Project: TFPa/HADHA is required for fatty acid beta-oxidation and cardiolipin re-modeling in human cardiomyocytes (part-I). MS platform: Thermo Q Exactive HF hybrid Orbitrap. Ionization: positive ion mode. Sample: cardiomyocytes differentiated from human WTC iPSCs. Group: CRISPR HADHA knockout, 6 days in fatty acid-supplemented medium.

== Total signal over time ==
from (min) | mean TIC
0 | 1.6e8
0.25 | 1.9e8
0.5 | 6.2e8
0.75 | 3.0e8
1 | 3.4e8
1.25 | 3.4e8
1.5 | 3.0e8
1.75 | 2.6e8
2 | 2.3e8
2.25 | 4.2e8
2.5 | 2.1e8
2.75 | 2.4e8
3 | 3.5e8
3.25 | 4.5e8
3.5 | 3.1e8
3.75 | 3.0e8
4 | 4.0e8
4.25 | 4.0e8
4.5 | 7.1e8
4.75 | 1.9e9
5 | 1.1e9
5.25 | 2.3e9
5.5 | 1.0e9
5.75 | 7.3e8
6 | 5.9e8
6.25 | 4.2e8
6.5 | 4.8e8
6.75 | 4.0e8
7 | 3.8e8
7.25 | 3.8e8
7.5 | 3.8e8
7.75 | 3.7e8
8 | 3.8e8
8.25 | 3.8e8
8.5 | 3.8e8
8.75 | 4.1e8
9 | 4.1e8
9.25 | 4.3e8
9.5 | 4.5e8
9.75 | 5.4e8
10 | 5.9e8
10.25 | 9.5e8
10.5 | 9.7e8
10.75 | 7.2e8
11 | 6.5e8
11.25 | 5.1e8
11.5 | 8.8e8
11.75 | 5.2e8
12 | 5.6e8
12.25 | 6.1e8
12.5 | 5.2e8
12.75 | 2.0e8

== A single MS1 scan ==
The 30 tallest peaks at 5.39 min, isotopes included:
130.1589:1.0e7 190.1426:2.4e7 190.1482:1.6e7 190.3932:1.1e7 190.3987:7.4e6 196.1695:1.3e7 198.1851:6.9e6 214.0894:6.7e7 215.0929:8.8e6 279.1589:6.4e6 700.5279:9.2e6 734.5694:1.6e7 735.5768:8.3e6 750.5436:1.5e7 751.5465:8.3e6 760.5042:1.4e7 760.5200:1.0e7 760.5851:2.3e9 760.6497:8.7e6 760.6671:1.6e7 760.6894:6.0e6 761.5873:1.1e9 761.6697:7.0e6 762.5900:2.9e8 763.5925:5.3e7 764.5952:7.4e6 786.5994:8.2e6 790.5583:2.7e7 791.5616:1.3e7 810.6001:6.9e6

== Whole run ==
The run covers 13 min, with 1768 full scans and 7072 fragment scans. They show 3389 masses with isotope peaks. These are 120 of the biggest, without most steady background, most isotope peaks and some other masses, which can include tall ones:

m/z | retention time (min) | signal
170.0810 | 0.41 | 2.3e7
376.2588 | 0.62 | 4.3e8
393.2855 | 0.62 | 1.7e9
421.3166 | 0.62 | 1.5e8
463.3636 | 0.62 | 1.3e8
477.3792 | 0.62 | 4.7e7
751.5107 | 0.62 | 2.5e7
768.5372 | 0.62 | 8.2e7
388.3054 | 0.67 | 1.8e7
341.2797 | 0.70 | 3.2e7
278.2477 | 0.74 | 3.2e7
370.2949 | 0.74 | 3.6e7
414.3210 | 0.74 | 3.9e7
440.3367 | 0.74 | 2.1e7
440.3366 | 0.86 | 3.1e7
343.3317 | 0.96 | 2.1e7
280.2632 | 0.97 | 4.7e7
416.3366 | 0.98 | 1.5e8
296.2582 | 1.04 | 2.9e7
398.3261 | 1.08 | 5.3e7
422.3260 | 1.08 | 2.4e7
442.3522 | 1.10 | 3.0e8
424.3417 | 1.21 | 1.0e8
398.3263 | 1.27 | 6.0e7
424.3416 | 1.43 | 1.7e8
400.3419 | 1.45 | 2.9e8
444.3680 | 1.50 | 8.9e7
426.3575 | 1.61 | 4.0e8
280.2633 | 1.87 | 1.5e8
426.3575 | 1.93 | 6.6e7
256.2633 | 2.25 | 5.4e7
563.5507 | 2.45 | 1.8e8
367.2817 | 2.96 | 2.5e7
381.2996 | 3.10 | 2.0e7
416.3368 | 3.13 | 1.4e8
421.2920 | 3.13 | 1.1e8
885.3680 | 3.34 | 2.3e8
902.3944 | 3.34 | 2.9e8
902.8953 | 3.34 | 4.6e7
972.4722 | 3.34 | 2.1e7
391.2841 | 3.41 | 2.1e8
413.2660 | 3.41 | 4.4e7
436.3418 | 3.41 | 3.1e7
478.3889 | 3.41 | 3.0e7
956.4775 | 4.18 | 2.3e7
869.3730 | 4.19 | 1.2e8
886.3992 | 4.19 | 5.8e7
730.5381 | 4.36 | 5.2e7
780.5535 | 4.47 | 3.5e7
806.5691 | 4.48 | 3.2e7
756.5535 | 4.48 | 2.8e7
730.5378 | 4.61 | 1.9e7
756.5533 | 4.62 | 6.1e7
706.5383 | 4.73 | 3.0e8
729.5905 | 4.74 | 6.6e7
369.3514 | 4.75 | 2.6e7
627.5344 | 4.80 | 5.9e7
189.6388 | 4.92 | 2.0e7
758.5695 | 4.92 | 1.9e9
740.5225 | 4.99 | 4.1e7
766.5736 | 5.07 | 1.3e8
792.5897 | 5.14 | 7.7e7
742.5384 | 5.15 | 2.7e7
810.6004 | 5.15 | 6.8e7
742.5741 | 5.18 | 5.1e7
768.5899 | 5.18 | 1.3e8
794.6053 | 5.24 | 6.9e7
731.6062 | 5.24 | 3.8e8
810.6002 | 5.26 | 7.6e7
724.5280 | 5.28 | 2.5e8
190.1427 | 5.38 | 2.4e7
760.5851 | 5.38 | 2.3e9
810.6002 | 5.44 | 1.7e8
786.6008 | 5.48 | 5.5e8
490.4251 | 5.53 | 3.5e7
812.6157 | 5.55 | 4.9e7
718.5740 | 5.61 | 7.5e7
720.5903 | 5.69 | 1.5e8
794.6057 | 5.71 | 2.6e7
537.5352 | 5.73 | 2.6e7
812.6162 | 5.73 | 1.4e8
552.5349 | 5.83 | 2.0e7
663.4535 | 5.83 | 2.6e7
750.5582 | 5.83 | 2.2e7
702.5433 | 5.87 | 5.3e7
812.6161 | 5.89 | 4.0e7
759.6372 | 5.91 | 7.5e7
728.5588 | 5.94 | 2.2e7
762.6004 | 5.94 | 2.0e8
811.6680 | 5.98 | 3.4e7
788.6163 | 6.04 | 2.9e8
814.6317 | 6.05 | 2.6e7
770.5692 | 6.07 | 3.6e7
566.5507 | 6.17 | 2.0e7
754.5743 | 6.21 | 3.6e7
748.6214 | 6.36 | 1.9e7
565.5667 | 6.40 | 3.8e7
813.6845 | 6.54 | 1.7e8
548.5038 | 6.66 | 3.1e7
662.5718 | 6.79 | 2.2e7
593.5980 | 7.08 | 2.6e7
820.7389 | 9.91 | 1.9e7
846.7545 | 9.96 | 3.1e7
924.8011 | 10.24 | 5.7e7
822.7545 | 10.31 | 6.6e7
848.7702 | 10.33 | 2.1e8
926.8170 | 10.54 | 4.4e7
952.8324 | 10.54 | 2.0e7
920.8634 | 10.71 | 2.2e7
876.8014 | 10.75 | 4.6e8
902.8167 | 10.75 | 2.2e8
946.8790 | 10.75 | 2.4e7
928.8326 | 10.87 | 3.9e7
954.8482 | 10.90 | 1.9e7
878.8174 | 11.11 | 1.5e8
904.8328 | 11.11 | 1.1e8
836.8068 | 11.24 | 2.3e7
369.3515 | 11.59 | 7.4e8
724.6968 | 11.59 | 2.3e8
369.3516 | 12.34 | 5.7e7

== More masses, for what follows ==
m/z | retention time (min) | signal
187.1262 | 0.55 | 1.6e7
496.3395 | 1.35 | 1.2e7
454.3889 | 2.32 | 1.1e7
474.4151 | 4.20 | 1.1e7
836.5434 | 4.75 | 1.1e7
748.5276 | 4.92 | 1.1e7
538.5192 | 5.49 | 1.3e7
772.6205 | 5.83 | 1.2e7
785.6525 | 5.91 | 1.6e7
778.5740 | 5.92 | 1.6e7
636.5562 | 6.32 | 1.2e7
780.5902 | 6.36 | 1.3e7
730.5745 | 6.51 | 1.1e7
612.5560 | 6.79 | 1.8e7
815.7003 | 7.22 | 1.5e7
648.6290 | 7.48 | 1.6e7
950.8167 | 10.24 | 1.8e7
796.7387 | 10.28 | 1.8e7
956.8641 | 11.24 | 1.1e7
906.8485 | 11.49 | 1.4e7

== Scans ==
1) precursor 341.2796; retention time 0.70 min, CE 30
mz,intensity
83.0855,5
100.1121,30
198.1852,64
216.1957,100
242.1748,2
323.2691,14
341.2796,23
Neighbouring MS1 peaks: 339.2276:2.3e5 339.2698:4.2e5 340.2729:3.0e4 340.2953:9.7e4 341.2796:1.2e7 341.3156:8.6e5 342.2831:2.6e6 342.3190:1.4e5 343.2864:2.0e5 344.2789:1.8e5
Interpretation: [M+H]+, C19H36N2O3, O=C(O)CCCCCCCCCCCN=C(O)NC1CCCCC1, CUDA (internal standard) [level 2] The spectrum does not place double bonds or branches.
Assigned peaks: 341.2796 C19H37N2O3+ precursor | 323.2691 C19H35N2O2+ | 242.1748 C13H24NO3+ | 216.1957 C12H26NO2+ | 198.1852 C12H24NO+ | 100.1121 C6H14N+ | 83.0855 C6H11+

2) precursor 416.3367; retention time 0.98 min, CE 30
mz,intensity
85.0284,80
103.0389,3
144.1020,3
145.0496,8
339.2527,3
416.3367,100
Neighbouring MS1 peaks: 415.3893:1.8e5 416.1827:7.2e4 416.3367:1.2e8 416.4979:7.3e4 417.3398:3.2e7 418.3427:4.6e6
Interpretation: [M+H]+ of CAR 16:0;O, C23H45NO5 (rule-based lipid annotation). The places of the oxygens and of any double bond are not determined.
Assigned peaks: 416.3367 C23H46NO5+ precursor | 145.0496 C6H9O4+ | 144.1020 C7H14NO2+ | 103.0389 C4H7O3+ | 85.0284 C4H5O2+

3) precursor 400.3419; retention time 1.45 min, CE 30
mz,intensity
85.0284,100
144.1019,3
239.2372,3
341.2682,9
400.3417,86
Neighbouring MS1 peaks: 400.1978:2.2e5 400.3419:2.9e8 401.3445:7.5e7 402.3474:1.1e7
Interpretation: [M+H]+ of CAR 16:0, C23H45NO4 (rule-based lipid annotation). Branching and the place of the chain on the backbone are not determined.
Assigned peaks: 400.3417 C23H46NO4+ precursor | 341.2682 C20H37O4+ | 85.0284 C4H5O2+

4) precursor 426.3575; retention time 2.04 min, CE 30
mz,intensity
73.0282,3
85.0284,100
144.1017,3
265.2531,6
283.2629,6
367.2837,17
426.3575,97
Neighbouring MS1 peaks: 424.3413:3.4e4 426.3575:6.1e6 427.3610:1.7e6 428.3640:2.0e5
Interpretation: Lipid CAR 18:1 (C25H47NO4, [M+H]+), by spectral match. Double-bond position and branching are not determined. Belongs to acylcarnitine.
Assigned peaks: 426.3575 C25H48NO4+ precursor | 367.2837 C22H39O4+ | 265.2531 C18H33O+ | 144.1017 C7H14NO2+ | 85.0284 C4H5O2+

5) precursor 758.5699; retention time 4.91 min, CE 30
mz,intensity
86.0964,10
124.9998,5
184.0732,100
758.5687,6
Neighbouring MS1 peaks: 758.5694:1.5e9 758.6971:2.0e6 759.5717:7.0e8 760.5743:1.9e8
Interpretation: Lipid PC 34:2 (C42H80NO8P, [M+H]+); chains and positions are not fixed. Estimated probability 0.99.
Assigned peaks: 758.5687 C42H81NO8P+ precursor | 184.0732 C5H15NO4P+ | 124.9998 C2H6O4P+ | 86.0964 C5H12N+

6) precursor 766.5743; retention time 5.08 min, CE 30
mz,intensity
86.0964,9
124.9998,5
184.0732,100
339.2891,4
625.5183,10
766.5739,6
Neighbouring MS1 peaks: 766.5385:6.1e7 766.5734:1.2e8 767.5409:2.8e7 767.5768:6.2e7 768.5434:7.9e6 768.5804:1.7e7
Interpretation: Level 3: PC O-36:5 | C44H80NO7P | [M+H]+. Sum composition; the individual chains are not resolved.
Assigned peaks: 766.5739 C44H81NO7P+ precursor | 339.2891 C21H39O3+ | 184.0732 C5H15NO4P+ | 124.9998 C2H6O4P+ | 86.0964 C5H12N+

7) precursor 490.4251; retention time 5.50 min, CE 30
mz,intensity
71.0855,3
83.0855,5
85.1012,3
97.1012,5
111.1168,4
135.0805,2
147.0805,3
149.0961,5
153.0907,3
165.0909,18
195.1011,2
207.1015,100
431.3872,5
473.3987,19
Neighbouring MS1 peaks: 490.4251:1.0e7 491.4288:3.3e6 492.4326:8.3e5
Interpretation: [M+NH4]+, C31H52O3, CC(=O)Oc1c(C)c(C)c2c(c1C)CCC(C)(CCCC(C)CCCC(C)CCCC(C)C)O2, alpha-TOCHOPHERYL ACETATE [level 2] Branching and double-bond position are not determined by this spectrum.
Assigned peaks: 431.3872 C29H51O2+ | 207.1015 C12H15O3+ | 195.1011 C11H15O3+ | 165.0909 C10H13O2+ | 153.0907 C9H13O2+ | 149.0961 C10H13O+ | 147.0805 C10H11O+ | 135.0805 C9H11O+ | 111.1168 C8H15+ | 97.1012 C7H13+ | 85.1012 C6H13+ | 83.0855 C6H11+ | 71.0855 C5H11+

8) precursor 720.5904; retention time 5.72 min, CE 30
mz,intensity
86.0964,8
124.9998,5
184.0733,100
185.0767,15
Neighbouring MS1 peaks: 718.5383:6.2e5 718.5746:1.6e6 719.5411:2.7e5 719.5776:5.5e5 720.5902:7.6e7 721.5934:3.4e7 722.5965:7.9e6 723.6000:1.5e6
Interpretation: ether phosphatidylcholine; PC O-32:0; C40H82NO7P; [M+H]+.
Assigned peaks: 184.0733 C5H15NO4P+ | 124.9998 C2H6O4P+ | 86.0964 C5H12N+

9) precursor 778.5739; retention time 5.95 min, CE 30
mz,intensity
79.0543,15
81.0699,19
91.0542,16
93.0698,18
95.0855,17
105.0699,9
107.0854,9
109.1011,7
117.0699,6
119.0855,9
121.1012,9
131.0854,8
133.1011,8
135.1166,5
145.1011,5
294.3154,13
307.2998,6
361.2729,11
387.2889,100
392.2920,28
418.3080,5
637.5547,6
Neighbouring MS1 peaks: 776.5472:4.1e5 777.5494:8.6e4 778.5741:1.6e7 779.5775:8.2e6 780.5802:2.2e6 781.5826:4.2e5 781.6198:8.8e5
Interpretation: Tentatively the lipid PE O-40:6 (C45H80NO7P, [M+H]+). Estimated probability 0.59.
Assigned peaks: 637.5547 C43H73O3+ | 418.3080 C22H45NO4P+ | 392.2920 C20H43NO4P+ | 387.2889 C25H39O3+ | 361.2729 C23H37O3+ | 307.2998 C21H39O+ | 294.3154 C20H40N+ | 145.1011 C11H13+ | 135.1166 C10H15+ | 133.1011 C10H13+ | 131.0854 C10H11+ | 121.1012 C9H13+ | 119.0855 C9H11+ | 117.0699 C9H9+ | 109.1011 C8H13+ | 107.0854 C8H11+ | 105.0699 C8H9+ | 95.0855 C7H11+ | 93.0698 C7H9+ | 91.0542 C7H7+ | 81.0699 C6H9+ | 79.0543 C6H7+

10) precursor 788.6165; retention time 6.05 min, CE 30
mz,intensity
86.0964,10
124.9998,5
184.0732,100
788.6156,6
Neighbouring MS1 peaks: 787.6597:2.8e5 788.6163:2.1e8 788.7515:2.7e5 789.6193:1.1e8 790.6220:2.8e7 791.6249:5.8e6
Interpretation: Lipid PC 36:1 (C44H86NO8P, [M+H]+); chains and positions are not fixed. Estimated probability 0.96.
Assigned peaks: 788.6156 C44H87NO8P+ precursor | 184.0732 C5H15NO4P+ | 124.9998 C2H6O4P+ | 86.0964 C5H12N+

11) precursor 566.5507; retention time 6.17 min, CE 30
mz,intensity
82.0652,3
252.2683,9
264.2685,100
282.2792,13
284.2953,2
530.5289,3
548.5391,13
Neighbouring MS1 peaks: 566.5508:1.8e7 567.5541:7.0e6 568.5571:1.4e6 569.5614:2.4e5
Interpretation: ceramide; Cer 18:1;O2/18:0; C36H71NO3; [M+H]+.
Assigned peaks: 548.5391 C36H70NO2+ | 282.2792 C18H36NO+ | 264.2685 C18H34N+ | 252.2683 C17H34N+

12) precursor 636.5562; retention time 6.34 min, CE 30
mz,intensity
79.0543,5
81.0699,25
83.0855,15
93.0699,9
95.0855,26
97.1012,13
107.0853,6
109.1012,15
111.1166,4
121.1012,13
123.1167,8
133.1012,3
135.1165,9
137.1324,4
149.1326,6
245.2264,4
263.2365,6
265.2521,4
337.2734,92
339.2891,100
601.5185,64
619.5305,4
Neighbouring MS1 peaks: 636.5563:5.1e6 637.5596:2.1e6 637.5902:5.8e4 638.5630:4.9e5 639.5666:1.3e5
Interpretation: [M+NH4]+ of DG 18:1_18:2, C39H70O5 (rule-based lipid annotation).
Assigned peaks: 601.5185 C39H69O4+ | 339.2891 C21H39O3+ | 337.2734 C21H37O3+ | 263.2365 C18H31O+ | 245.2264 C18H29+ | 149.1326 C11H17+ | 135.1165 C10H15+ | 123.1167 C9H15+ | 121.1012 C9H13+ | 109.1012 C8H13+ | 107.0853 C8H11+ | 97.1012 C7H13+ | 95.0855 C7H11+ | 93.0699 C7H9+ | 83.0855 C6H11+ | 81.0699 C6H9+ | 79.0543 C6H7+

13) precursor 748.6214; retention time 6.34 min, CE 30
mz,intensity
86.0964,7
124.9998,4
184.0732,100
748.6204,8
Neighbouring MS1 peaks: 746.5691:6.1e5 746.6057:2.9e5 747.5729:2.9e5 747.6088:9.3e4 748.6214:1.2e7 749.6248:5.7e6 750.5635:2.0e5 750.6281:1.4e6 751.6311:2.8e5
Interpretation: Lipid PC O-34:0 (C42H86NO7P, [M+H]+); chains and positions are not fixed. Estimated probability 0.98.
Assigned peaks: 748.6204 C42H87NO7P+ precursor | 184.0732 C5H15NO4P+ | 86.0964 C5H12N+

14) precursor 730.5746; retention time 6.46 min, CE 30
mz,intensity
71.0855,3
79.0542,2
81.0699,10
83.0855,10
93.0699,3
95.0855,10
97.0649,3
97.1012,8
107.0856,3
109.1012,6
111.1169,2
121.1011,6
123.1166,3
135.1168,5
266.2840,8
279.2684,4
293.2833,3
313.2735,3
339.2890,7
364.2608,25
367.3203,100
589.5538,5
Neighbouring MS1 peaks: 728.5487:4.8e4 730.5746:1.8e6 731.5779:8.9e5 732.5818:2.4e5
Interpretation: Lipid PE O-36:2 (C41H80NO7P, [M+H]+); chains and positions are not fixed. Estimated probability 0.97.
Assigned peaks: 589.5538 C39H73O3+ | 367.3203 C23H43O3+ | 364.2608 C18H39NO4P+ | 339.2890 C21H39O3+ | 279.2684 C19H35O+ | 266.2840 C18H36N+ | 135.1168 C10H15+ | 121.1011 C9H13+ | 109.1012 C8H13+ | 97.1012 C7H13+ | 95.0855 C7H11+ | 83.0855 C6H11+ | 81.0699 C6H9+

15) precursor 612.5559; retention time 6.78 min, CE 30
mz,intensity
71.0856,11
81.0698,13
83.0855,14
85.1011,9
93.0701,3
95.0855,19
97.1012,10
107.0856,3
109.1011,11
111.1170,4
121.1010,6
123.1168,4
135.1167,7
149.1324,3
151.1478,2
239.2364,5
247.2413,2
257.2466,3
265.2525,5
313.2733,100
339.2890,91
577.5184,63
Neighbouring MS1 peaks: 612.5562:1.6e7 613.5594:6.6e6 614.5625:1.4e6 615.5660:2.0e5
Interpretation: The fragments point to diacylglycerol: DG 16:0_18:1, C37H70O5, [M+NH4]+. Chain lengths come from the fragments; sn-positions and double-bond positions are open.
Assigned peaks: 577.5184 C37H69O4+ | 339.2890 C21H39O3+ | 313.2733 C19H37O3+ | 265.2525 C18H33O+ | 239.2364 C16H31O+ | 135.1167 C10H15+ | 123.1168 C9H15+ | 121.1010 C9H13+ | 111.1170 C8H15+ | 109.1011 C8H13+ | 97.1012 C7H13+ | 95.0855 C7H11+ | 85.1011 C6H13+ | 83.0855 C6H11+ | 81.0698 C6H9+ | 71.0856 C5H11+

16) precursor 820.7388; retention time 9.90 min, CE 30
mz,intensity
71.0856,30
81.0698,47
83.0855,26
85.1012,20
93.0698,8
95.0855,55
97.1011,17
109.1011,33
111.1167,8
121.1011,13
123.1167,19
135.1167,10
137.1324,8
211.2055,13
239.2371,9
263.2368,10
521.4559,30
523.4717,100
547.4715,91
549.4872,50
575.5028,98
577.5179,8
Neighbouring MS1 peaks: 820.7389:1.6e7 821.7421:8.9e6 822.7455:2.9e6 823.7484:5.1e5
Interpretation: Level 3: TG 48:2 | C51H94O6 | [M+NH4]+. Only the total of carbons and double bonds is known.
Assigned peaks: 577.5179 C37H69O4+ | 575.5028 C37H67O4+ | 549.4872 C35H65O4+ | 547.4715 C35H63O4+ | 523.4717 C33H63O4+ | 521.4559 C33H61O4+ | 263.2368 C18H31O+ | 239.2371 C16H31O+ | 211.2055 C14H27O+ | 137.1324 C10H17+ | 135.1167 C10H15+ | 123.1167 C9H15+ | 121.1011 C9H13+ | 111.1167 C8H15+ | 109.1011 C8H13+ | 97.1011 C7H13+ | 95.0855 C7H11+ | 93.0698 C7H9+ | 85.1012 C6H13+ | 83.0855 C6H11+ | 81.0698 C6H9+ | 71.0856 C5H11+

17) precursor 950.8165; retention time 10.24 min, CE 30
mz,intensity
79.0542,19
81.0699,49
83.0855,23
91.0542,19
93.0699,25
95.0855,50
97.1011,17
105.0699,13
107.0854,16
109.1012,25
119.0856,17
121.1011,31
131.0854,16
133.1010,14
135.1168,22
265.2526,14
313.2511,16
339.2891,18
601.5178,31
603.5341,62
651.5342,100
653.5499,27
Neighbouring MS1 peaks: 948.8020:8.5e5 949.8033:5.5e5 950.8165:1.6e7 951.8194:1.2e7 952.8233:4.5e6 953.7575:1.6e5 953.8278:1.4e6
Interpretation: triacylglycerol; TG 58:7; C61H104O6; [M+NH4]+. Only the total of carbons and double bonds is known.
Assigned peaks: 653.5499 C43H73O4+ | 651.5342 C43H71O4+ | 603.5341 C39H71O4+ | 601.5178 C39H69O4+ | 339.2891 C21H39O3+ | 265.2526 C18H33O+ | 135.1168 C10H15+ | 133.1010 C10H13+ | 131.0854 C10H11+ | 121.1011 C9H13+ | 119.0856 C9H11+ | 109.1012 C8H13+ | 107.0854 C8H11+ | 105.0699 C8H9+ | 97.1011 C7H13+ | 95.0855 C7H11+ | 93.0699 C7H9+ | 91.0542 C7H7+ | 83.0855 C6H11+ | 81.0699 C6H9+ | 79.0542 C6H7+

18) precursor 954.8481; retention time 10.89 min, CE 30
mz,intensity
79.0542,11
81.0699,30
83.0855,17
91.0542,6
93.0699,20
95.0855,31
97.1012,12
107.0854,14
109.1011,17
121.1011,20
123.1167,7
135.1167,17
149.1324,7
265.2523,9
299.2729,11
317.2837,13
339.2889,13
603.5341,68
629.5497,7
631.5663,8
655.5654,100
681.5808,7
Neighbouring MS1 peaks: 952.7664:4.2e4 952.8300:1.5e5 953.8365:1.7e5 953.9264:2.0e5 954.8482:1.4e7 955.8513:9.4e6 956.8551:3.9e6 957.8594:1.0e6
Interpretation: [M+NH4]+ of TG 58:5, C61H108O6 (rule-based lipid annotation).
Assigned peaks: 681.5808 C45H77O4+ | 655.5654 C43H75O4+ | 631.5663 C41H75O4+ | 629.5497 C41H73O4+ | 603.5341 C39H71O4+ | 339.2889 C21H39O3+ | 317.2837 C22H37O+ | 299.2729 C22H35+ | 265.2523 C18H33O+ | 149.1324 C11H17+ | 135.1167 C10H15+ | 123.1167 C9H15+ | 121.1011 C9H13+ | 109.1011 C8H13+ | 107.0854 C8H11+ | 97.1012 C7H13+ | 95.0855 C7H11+ | 93.0699 C7H9+ | 91.0542 C7H7+ | 83.0855 C6H11+ | 81.0699 C6H9+ | 79.0542 C6H7+

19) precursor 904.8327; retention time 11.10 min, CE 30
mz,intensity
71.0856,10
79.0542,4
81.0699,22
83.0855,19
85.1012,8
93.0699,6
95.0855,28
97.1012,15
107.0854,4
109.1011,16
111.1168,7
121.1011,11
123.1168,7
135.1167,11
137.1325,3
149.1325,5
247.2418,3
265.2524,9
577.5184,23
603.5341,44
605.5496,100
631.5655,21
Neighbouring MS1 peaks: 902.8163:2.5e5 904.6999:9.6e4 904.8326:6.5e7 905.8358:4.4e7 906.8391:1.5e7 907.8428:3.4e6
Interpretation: triacylglycerol; TG 54:2; C57H106O6; [M+NH4]+. Sum composition; the individual chains are not resolved.
Assigned peaks: 631.5655 C41H75O4+ | 605.5496 C39H73O4+ | 603.5341 C39H71O4+ | 577.5184 C37H69O4+ | 265.2524 C18H33O+ | 149.1325 C11H17+ | 135.1167 C10H15+ | 123.1168 C9H15+ | 121.1011 C9H13+ | 111.1168 C8H15+ | 109.1011 C8H13+ | 97.1012 C7H13+ | 95.0855 C7H11+ | 93.0699 C7H9+ | 85.1012 C6H13+ | 83.0855 C6H11+ | 81.0699 C6H9+ | 71.0856 C5H11+

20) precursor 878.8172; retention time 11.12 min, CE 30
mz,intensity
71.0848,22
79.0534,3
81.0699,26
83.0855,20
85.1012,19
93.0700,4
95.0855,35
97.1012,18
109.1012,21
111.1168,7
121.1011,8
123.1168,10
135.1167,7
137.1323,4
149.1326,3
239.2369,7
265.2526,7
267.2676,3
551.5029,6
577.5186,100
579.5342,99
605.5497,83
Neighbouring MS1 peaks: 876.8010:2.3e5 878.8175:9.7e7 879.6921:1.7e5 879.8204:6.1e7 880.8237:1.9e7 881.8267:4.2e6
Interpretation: [M+NH4]+ of TG 52:1, C55H104O6 (rule-based lipid annotation). Sum composition; the individual chains are not resolved.
Assigned peaks: 605.5497 C39H73O4+ | 579.5342 C37H71O4+ | 577.5186 C37H69O4+ | 551.5029 C35H67O4+ | 265.2526 C18H33O+ | 239.2369 C16H31O+ | 137.1323 C10H17+ | 135.1167 C10H15+ | 123.1168 C9H15+ | 121.1011 C9H13+ | 111.1168 C8H15+ | 109.1012 C8H13+ | 97.1012 C7H13+ | 95.0855 C7H11+ | 85.1012 C6H13+ | 83.0855 C6H11+ | 81.0699 C6H9+ | 71.0848 C5H11+

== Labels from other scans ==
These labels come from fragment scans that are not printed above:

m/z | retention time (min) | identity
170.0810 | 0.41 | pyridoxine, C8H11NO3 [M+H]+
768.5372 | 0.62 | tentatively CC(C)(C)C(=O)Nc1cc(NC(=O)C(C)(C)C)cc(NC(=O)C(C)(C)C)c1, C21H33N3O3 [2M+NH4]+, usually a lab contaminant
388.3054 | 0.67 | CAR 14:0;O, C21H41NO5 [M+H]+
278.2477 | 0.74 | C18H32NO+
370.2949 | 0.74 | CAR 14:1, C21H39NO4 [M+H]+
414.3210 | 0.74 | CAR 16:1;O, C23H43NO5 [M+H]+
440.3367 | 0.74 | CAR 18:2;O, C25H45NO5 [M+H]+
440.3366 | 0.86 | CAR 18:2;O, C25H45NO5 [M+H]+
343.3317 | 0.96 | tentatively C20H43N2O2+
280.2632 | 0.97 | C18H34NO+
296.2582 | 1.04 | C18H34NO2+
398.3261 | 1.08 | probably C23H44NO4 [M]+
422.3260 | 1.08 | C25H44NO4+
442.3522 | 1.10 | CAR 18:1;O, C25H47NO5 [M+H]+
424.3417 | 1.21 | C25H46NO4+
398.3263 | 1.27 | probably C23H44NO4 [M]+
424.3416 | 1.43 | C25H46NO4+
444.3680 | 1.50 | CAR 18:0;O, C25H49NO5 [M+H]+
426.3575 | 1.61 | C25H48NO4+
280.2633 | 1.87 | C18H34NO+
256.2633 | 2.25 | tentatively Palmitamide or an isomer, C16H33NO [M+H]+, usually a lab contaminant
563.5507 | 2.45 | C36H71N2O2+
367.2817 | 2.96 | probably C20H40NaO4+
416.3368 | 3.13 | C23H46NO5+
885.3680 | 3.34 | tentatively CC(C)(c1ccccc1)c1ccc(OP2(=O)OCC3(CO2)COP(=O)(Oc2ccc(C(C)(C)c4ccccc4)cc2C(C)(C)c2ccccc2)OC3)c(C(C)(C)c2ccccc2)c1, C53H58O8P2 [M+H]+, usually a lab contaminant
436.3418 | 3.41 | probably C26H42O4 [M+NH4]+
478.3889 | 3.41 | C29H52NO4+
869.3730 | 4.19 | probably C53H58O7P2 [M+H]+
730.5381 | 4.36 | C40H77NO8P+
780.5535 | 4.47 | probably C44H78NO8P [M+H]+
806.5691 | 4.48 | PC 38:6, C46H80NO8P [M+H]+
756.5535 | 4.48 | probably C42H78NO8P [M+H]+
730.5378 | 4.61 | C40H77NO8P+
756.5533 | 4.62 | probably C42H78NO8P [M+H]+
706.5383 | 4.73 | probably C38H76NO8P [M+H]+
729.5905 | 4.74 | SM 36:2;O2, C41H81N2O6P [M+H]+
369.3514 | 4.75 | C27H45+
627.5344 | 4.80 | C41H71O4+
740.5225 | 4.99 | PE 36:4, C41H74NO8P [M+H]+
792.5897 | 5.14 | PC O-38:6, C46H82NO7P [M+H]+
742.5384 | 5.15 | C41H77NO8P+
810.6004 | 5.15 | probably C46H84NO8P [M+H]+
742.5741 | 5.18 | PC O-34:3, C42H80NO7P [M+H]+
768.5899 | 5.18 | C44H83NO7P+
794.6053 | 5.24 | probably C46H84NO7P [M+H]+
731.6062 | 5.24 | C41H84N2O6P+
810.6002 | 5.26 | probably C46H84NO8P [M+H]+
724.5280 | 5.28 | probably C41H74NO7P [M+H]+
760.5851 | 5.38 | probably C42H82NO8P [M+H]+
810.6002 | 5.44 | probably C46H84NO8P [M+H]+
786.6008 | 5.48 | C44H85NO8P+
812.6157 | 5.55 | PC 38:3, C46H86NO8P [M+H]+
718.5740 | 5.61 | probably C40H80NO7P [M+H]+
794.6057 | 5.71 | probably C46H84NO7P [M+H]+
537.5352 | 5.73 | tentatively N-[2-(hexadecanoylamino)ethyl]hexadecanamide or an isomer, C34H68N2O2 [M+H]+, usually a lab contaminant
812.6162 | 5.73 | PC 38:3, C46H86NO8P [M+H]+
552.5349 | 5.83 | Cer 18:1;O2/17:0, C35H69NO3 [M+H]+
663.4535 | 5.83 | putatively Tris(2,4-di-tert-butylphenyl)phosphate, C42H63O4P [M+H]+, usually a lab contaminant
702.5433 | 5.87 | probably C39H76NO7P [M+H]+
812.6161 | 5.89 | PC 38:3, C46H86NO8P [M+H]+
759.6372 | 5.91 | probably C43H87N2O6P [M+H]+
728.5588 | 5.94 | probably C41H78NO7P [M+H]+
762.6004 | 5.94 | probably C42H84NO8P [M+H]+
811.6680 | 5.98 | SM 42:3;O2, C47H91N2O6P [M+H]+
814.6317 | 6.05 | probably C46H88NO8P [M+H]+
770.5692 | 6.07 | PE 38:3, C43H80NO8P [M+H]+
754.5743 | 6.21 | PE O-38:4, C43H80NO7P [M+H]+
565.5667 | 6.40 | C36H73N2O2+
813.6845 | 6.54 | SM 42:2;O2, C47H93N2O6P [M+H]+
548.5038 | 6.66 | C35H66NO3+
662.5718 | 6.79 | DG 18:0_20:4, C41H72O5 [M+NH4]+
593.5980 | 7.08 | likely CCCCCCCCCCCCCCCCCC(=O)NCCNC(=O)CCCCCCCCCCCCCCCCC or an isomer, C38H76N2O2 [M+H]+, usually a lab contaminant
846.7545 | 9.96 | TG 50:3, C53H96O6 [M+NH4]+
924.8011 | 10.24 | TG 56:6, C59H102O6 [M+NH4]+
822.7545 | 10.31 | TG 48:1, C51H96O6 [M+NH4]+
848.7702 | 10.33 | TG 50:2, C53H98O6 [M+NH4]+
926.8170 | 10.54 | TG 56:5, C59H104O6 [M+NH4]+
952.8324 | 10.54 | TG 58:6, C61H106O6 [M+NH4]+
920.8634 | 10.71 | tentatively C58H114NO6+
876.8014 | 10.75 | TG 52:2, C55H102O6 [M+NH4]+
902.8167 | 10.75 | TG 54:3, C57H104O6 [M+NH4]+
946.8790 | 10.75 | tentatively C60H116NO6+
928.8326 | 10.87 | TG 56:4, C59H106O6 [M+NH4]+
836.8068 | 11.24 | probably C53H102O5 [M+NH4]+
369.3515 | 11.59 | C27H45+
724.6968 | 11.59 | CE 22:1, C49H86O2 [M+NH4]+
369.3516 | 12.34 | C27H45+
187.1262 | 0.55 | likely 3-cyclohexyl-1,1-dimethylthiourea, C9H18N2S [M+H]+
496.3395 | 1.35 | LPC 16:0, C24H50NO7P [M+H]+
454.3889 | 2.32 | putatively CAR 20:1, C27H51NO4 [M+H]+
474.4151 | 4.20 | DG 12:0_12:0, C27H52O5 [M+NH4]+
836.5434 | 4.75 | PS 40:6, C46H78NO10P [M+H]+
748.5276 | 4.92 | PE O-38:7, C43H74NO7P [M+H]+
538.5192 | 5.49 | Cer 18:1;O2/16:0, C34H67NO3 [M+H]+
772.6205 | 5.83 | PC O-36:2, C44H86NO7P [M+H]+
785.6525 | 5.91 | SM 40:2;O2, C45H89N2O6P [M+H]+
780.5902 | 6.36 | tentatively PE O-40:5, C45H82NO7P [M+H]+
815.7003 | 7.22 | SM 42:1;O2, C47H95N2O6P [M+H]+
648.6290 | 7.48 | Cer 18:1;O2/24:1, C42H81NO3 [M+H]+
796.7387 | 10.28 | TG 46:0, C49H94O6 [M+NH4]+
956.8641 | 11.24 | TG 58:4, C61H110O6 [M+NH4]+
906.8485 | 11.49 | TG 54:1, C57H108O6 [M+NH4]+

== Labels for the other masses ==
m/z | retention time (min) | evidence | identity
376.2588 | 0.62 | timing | probably [M+H]+ of the molecule that gives 768.5372 (C21H33N3O3), usually a lab contaminant
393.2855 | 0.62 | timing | probably [M+NH4]+ of the molecule that gives 768.5372 (C21H33N3O3), usually a lab contaminant
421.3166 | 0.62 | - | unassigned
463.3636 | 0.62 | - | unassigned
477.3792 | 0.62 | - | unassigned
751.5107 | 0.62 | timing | probably [2M+H]+ of the molecule that gives 768.5372 (C21H33N3O3), usually a lab contaminant
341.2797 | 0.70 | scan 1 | putatively CUDA (internal standard) or an isomer, C19H36N2O3 [M+H]+, often an added standard
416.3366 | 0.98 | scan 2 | CAR 16:0;O, C23H45NO5 [M+H]+
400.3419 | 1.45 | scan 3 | CAR 16:0, C23H45NO4 [M+H]+
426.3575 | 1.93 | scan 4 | putatively CAR 18:1, C25H47NO4 [M+H]+
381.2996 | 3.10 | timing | probably [M+H-H2O]+ of the molecule that gives 416.3368 (C23H42O5)
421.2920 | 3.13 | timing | probably [M+Na]+ of the molecule that gives 416.3368 (C23H42O5)
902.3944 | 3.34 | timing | probably [M+NH4]+ of the molecule that gives 885.3680 (C53H58O8P2), usually a lab contaminant
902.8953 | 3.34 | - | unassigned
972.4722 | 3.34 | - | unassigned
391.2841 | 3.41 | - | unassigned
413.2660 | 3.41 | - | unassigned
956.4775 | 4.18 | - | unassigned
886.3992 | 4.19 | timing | probably [M+NH4]+ of the molecule that gives 869.3730 (C53H58O7P2)
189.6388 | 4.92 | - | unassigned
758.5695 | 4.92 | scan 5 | PC 34:2, C42H80NO8P [M+H]+
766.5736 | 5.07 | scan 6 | PC O-36:5, C44H80NO7P [M+H]+
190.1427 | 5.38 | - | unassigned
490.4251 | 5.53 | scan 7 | putatively alpha-TOCHOPHERYL ACETATE or an isomer, C31H52O3 [M+NH4]+
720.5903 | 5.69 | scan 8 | PC O-32:0, C40H82NO7P [M+H]+
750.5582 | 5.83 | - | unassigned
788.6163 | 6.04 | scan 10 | PC 36:1, C44H86NO8P [M+H]+
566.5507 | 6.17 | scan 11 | Cer 18:1;O2/18:0, C36H71NO3 [M+H]+
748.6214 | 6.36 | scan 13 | PC O-34:0, C42H86NO7P [M+H]+
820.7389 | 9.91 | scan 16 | TG 48:2, C51H94O6 [M+NH4]+
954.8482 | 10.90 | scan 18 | TG 58:5, C61H108O6 [M+NH4]+
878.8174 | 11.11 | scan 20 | TG 52:1, C55H104O6 [M+NH4]+
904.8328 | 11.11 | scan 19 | TG 54:2, C57H106O6 [M+NH4]+
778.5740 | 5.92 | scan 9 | tentatively PE O-40:6, C45H80NO7P [M+H]+
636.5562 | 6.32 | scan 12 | DG 18:1_18:2, C39H70O5 [M+NH4]+
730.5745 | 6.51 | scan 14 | PE O-36:2, C41H80NO7P [M+H]+
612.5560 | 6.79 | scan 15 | DG 16:0_18:1, C37H70O5 [M+NH4]+
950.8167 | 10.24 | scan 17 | TG 58:7, C61H104O6 [M+NH4]+

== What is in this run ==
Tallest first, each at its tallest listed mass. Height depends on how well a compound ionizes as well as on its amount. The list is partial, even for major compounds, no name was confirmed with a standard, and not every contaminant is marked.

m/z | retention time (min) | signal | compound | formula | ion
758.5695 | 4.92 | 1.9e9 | PC 34:2 | C42H80NO8P | [M+H]+
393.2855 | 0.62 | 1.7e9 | tentatively CC(C)(C)C(=O)Nc1cc(NC(=O)C(C)(C)C)cc(NC(=O)C(C)(C)C)c1, usually a lab contaminant | C21H33N3O3 | probably [M+NH4]+
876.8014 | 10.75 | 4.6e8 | TG 52:2 | C55H102O6 | [M+NH4]+
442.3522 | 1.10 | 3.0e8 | CAR 18:1;O | C25H47NO5 | [M+H]+
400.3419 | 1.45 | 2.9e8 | CAR 16:0 | C23H45NO4 | [M+H]+
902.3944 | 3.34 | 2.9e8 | tentatively CC(C)(c1ccccc1)c1ccc(OP2(=O)OCC3(CO2)COP(=O)(Oc2ccc(C(C)(C)c4ccccc4)cc2C(C)(C)c2ccccc2)OC3)c(C(C)(C)c2ccccc2)c1, usually a lab contaminant | C53H58O8P2 | probably [M+NH4]+
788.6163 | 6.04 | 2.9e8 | PC 36:1 | C44H86NO8P | [M+H]+
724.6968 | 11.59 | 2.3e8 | CE 22:1 | C49H86O2 | [M+NH4]+
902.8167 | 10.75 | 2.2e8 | TG 54:3 | C57H104O6 | [M+NH4]+
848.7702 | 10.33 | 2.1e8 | TG 50:2 | C53H98O6 | [M+NH4]+
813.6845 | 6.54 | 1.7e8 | SM 42:2;O2 | C47H93N2O6P | [M+H]+
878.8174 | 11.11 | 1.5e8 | TG 52:1 | C55H104O6 | [M+NH4]+
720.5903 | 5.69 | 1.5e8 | PC O-32:0 | C40H82NO7P | [M+H]+
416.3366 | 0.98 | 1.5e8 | CAR 16:0;O | C23H45NO5 | [M+H]+
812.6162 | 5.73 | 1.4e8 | PC 38:3 | C46H86NO8P | [M+H]+
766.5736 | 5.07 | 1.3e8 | PC O-36:5 | C44H80NO7P | [M+H]+
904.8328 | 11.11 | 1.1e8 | TG 54:2 | C57H106O6 | [M+NH4]+
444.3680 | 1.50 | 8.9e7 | CAR 18:0;O | C25H49NO5 | [M+H]+
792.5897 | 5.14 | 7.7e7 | PC O-38:6 | C46H82NO7P | [M+H]+
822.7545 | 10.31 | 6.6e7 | TG 48:1 | C51H96O6 | [M+NH4]+
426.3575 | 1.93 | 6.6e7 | putatively CAR 18:1 | C25H47NO4 | [M+H]+
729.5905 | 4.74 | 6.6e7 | SM 36:2;O2 | C41H81N2O6P | [M+H]+
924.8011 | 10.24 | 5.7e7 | TG 56:6 | C59H102O6 | [M+NH4]+
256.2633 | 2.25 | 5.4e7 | tentatively Palmitamide or an isomer, usually a lab contaminant | C16H33NO | [M+H]+
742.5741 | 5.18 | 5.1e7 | PC O-34:3 | C42H80NO7P | [M+H]+
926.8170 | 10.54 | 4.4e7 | TG 56:5 | C59H104O6 | [M+NH4]+
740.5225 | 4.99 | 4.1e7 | PE 36:4 | C41H74NO8P | [M+H]+
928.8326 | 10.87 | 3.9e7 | TG 56:4 | C59H106O6 | [M+NH4]+
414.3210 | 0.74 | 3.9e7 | CAR 16:1;O | C23H43NO5 | [M+H]+
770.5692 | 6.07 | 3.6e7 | PE 38:3 | C43H80NO8P | [M+H]+
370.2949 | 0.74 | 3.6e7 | CAR 14:1 | C21H39NO4 | [M+H]+
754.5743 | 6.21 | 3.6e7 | PE O-38:4 | C43H80NO7P | [M+H]+
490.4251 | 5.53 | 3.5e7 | putatively alpha-TOCHOPHERYL ACETATE or an isomer | C31H52O3 | [M+NH4]+
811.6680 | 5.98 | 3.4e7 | SM 42:3;O2 | C47H91N2O6P | [M+H]+
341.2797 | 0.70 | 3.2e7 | putatively CUDA (internal standard) or an isomer, often an added standard | C19H36N2O3 | [M+H]+
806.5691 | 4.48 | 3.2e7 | PC 38:6 | C46H80NO8P | [M+H]+
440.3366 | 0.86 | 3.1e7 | CAR 18:2;O | C25H45NO5 | [M+H]+
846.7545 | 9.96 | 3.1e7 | TG 50:3 | C53H96O6 | [M+NH4]+
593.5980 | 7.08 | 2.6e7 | likely CCCCCCCCCCCCCCCCCC(=O)NCCNC(=O)CCCCCCCCCCCCCCCCC or an isomer, usually a lab contaminant | C38H76N2O2 | [M+H]+
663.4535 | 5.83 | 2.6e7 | putatively Tris(2,4-di-tert-butylphenyl)phosphate, usually a lab contaminant | C42H63O4P | [M+H]+
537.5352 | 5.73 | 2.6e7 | tentatively N-[2-(hexadecanoylamino)ethyl]hexadecanamide or an isomer, usually a lab contaminant | C34H68N2O2 | [M+H]+
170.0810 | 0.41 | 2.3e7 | pyridoxine | C8H11NO3 | [M+H]+
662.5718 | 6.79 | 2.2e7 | DG 18:0_20:4 | C41H72O5 | [M+NH4]+
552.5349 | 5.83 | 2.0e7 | Cer 18:1;O2/17:0 | C35H69NO3 | [M+H]+
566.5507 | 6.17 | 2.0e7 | Cer 18:1;O2/18:0 | C36H71NO3 | [M+H]+
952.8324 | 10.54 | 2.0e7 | TG 58:6 | C61H106O6 | [M+NH4]+
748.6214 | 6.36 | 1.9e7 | PC O-34:0 | C42H86NO7P | [M+H]+
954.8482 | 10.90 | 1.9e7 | TG 58:5 | C61H108O6 | [M+NH4]+
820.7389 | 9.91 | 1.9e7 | TG 48:2 | C51H94O6 | [M+NH4]+
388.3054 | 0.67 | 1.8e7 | CAR 14:0;O | C21H41NO5 | [M+H]+
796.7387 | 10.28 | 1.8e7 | TG 46:0 | C49H94O6 | [M+NH4]+
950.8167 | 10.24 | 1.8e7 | TG 58:7 | C61H104O6 | [M+NH4]+
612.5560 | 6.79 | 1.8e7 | DG 16:0_18:1 | C37H70O5 | [M+NH4]+
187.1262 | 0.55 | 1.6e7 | likely 3-cyclohexyl-1,1-dimethylthiourea | C9H18N2S | [M+H]+
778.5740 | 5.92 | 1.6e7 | tentatively PE O-40:6 | C45H80NO7P | [M+H]+
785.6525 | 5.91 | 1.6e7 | SM 40:2;O2 | C45H89N2O6P | [M+H]+
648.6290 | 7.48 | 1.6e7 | Cer 18:1;O2/24:1 | C42H81NO3 | [M+H]+
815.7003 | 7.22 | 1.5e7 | SM 42:1;O2 | C47H95N2O6P | [M+H]+
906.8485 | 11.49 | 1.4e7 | TG 54:1 | C57H108O6 | [M+NH4]+
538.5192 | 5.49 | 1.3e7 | Cer 18:1;O2/16:0 | C34H67NO3 | [M+H]+
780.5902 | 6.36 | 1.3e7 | tentatively PE O-40:5 | C45H82NO7P | [M+H]+
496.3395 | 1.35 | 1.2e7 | LPC 16:0 | C24H50NO7P | [M+H]+
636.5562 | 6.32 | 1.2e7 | DG 18:1_18:2 | C39H70O5 | [M+NH4]+
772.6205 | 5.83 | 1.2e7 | PC O-36:2 | C44H86NO7P | [M+H]+
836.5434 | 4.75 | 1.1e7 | PS 40:6 | C46H78NO10P | [M+H]+
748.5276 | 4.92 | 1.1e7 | PE O-38:7 | C43H74NO7P | [M+H]+
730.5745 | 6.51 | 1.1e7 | PE O-36:2 | C41H80NO7P | [M+H]+
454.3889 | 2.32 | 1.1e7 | putatively CAR 20:1 | C27H51NO4 | [M+H]+
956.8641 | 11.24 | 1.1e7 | TG 58:4 | C61H110O6 | [M+NH4]+
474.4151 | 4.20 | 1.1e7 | DG 12:0_12:0 | C27H52O5 | [M+NH4]+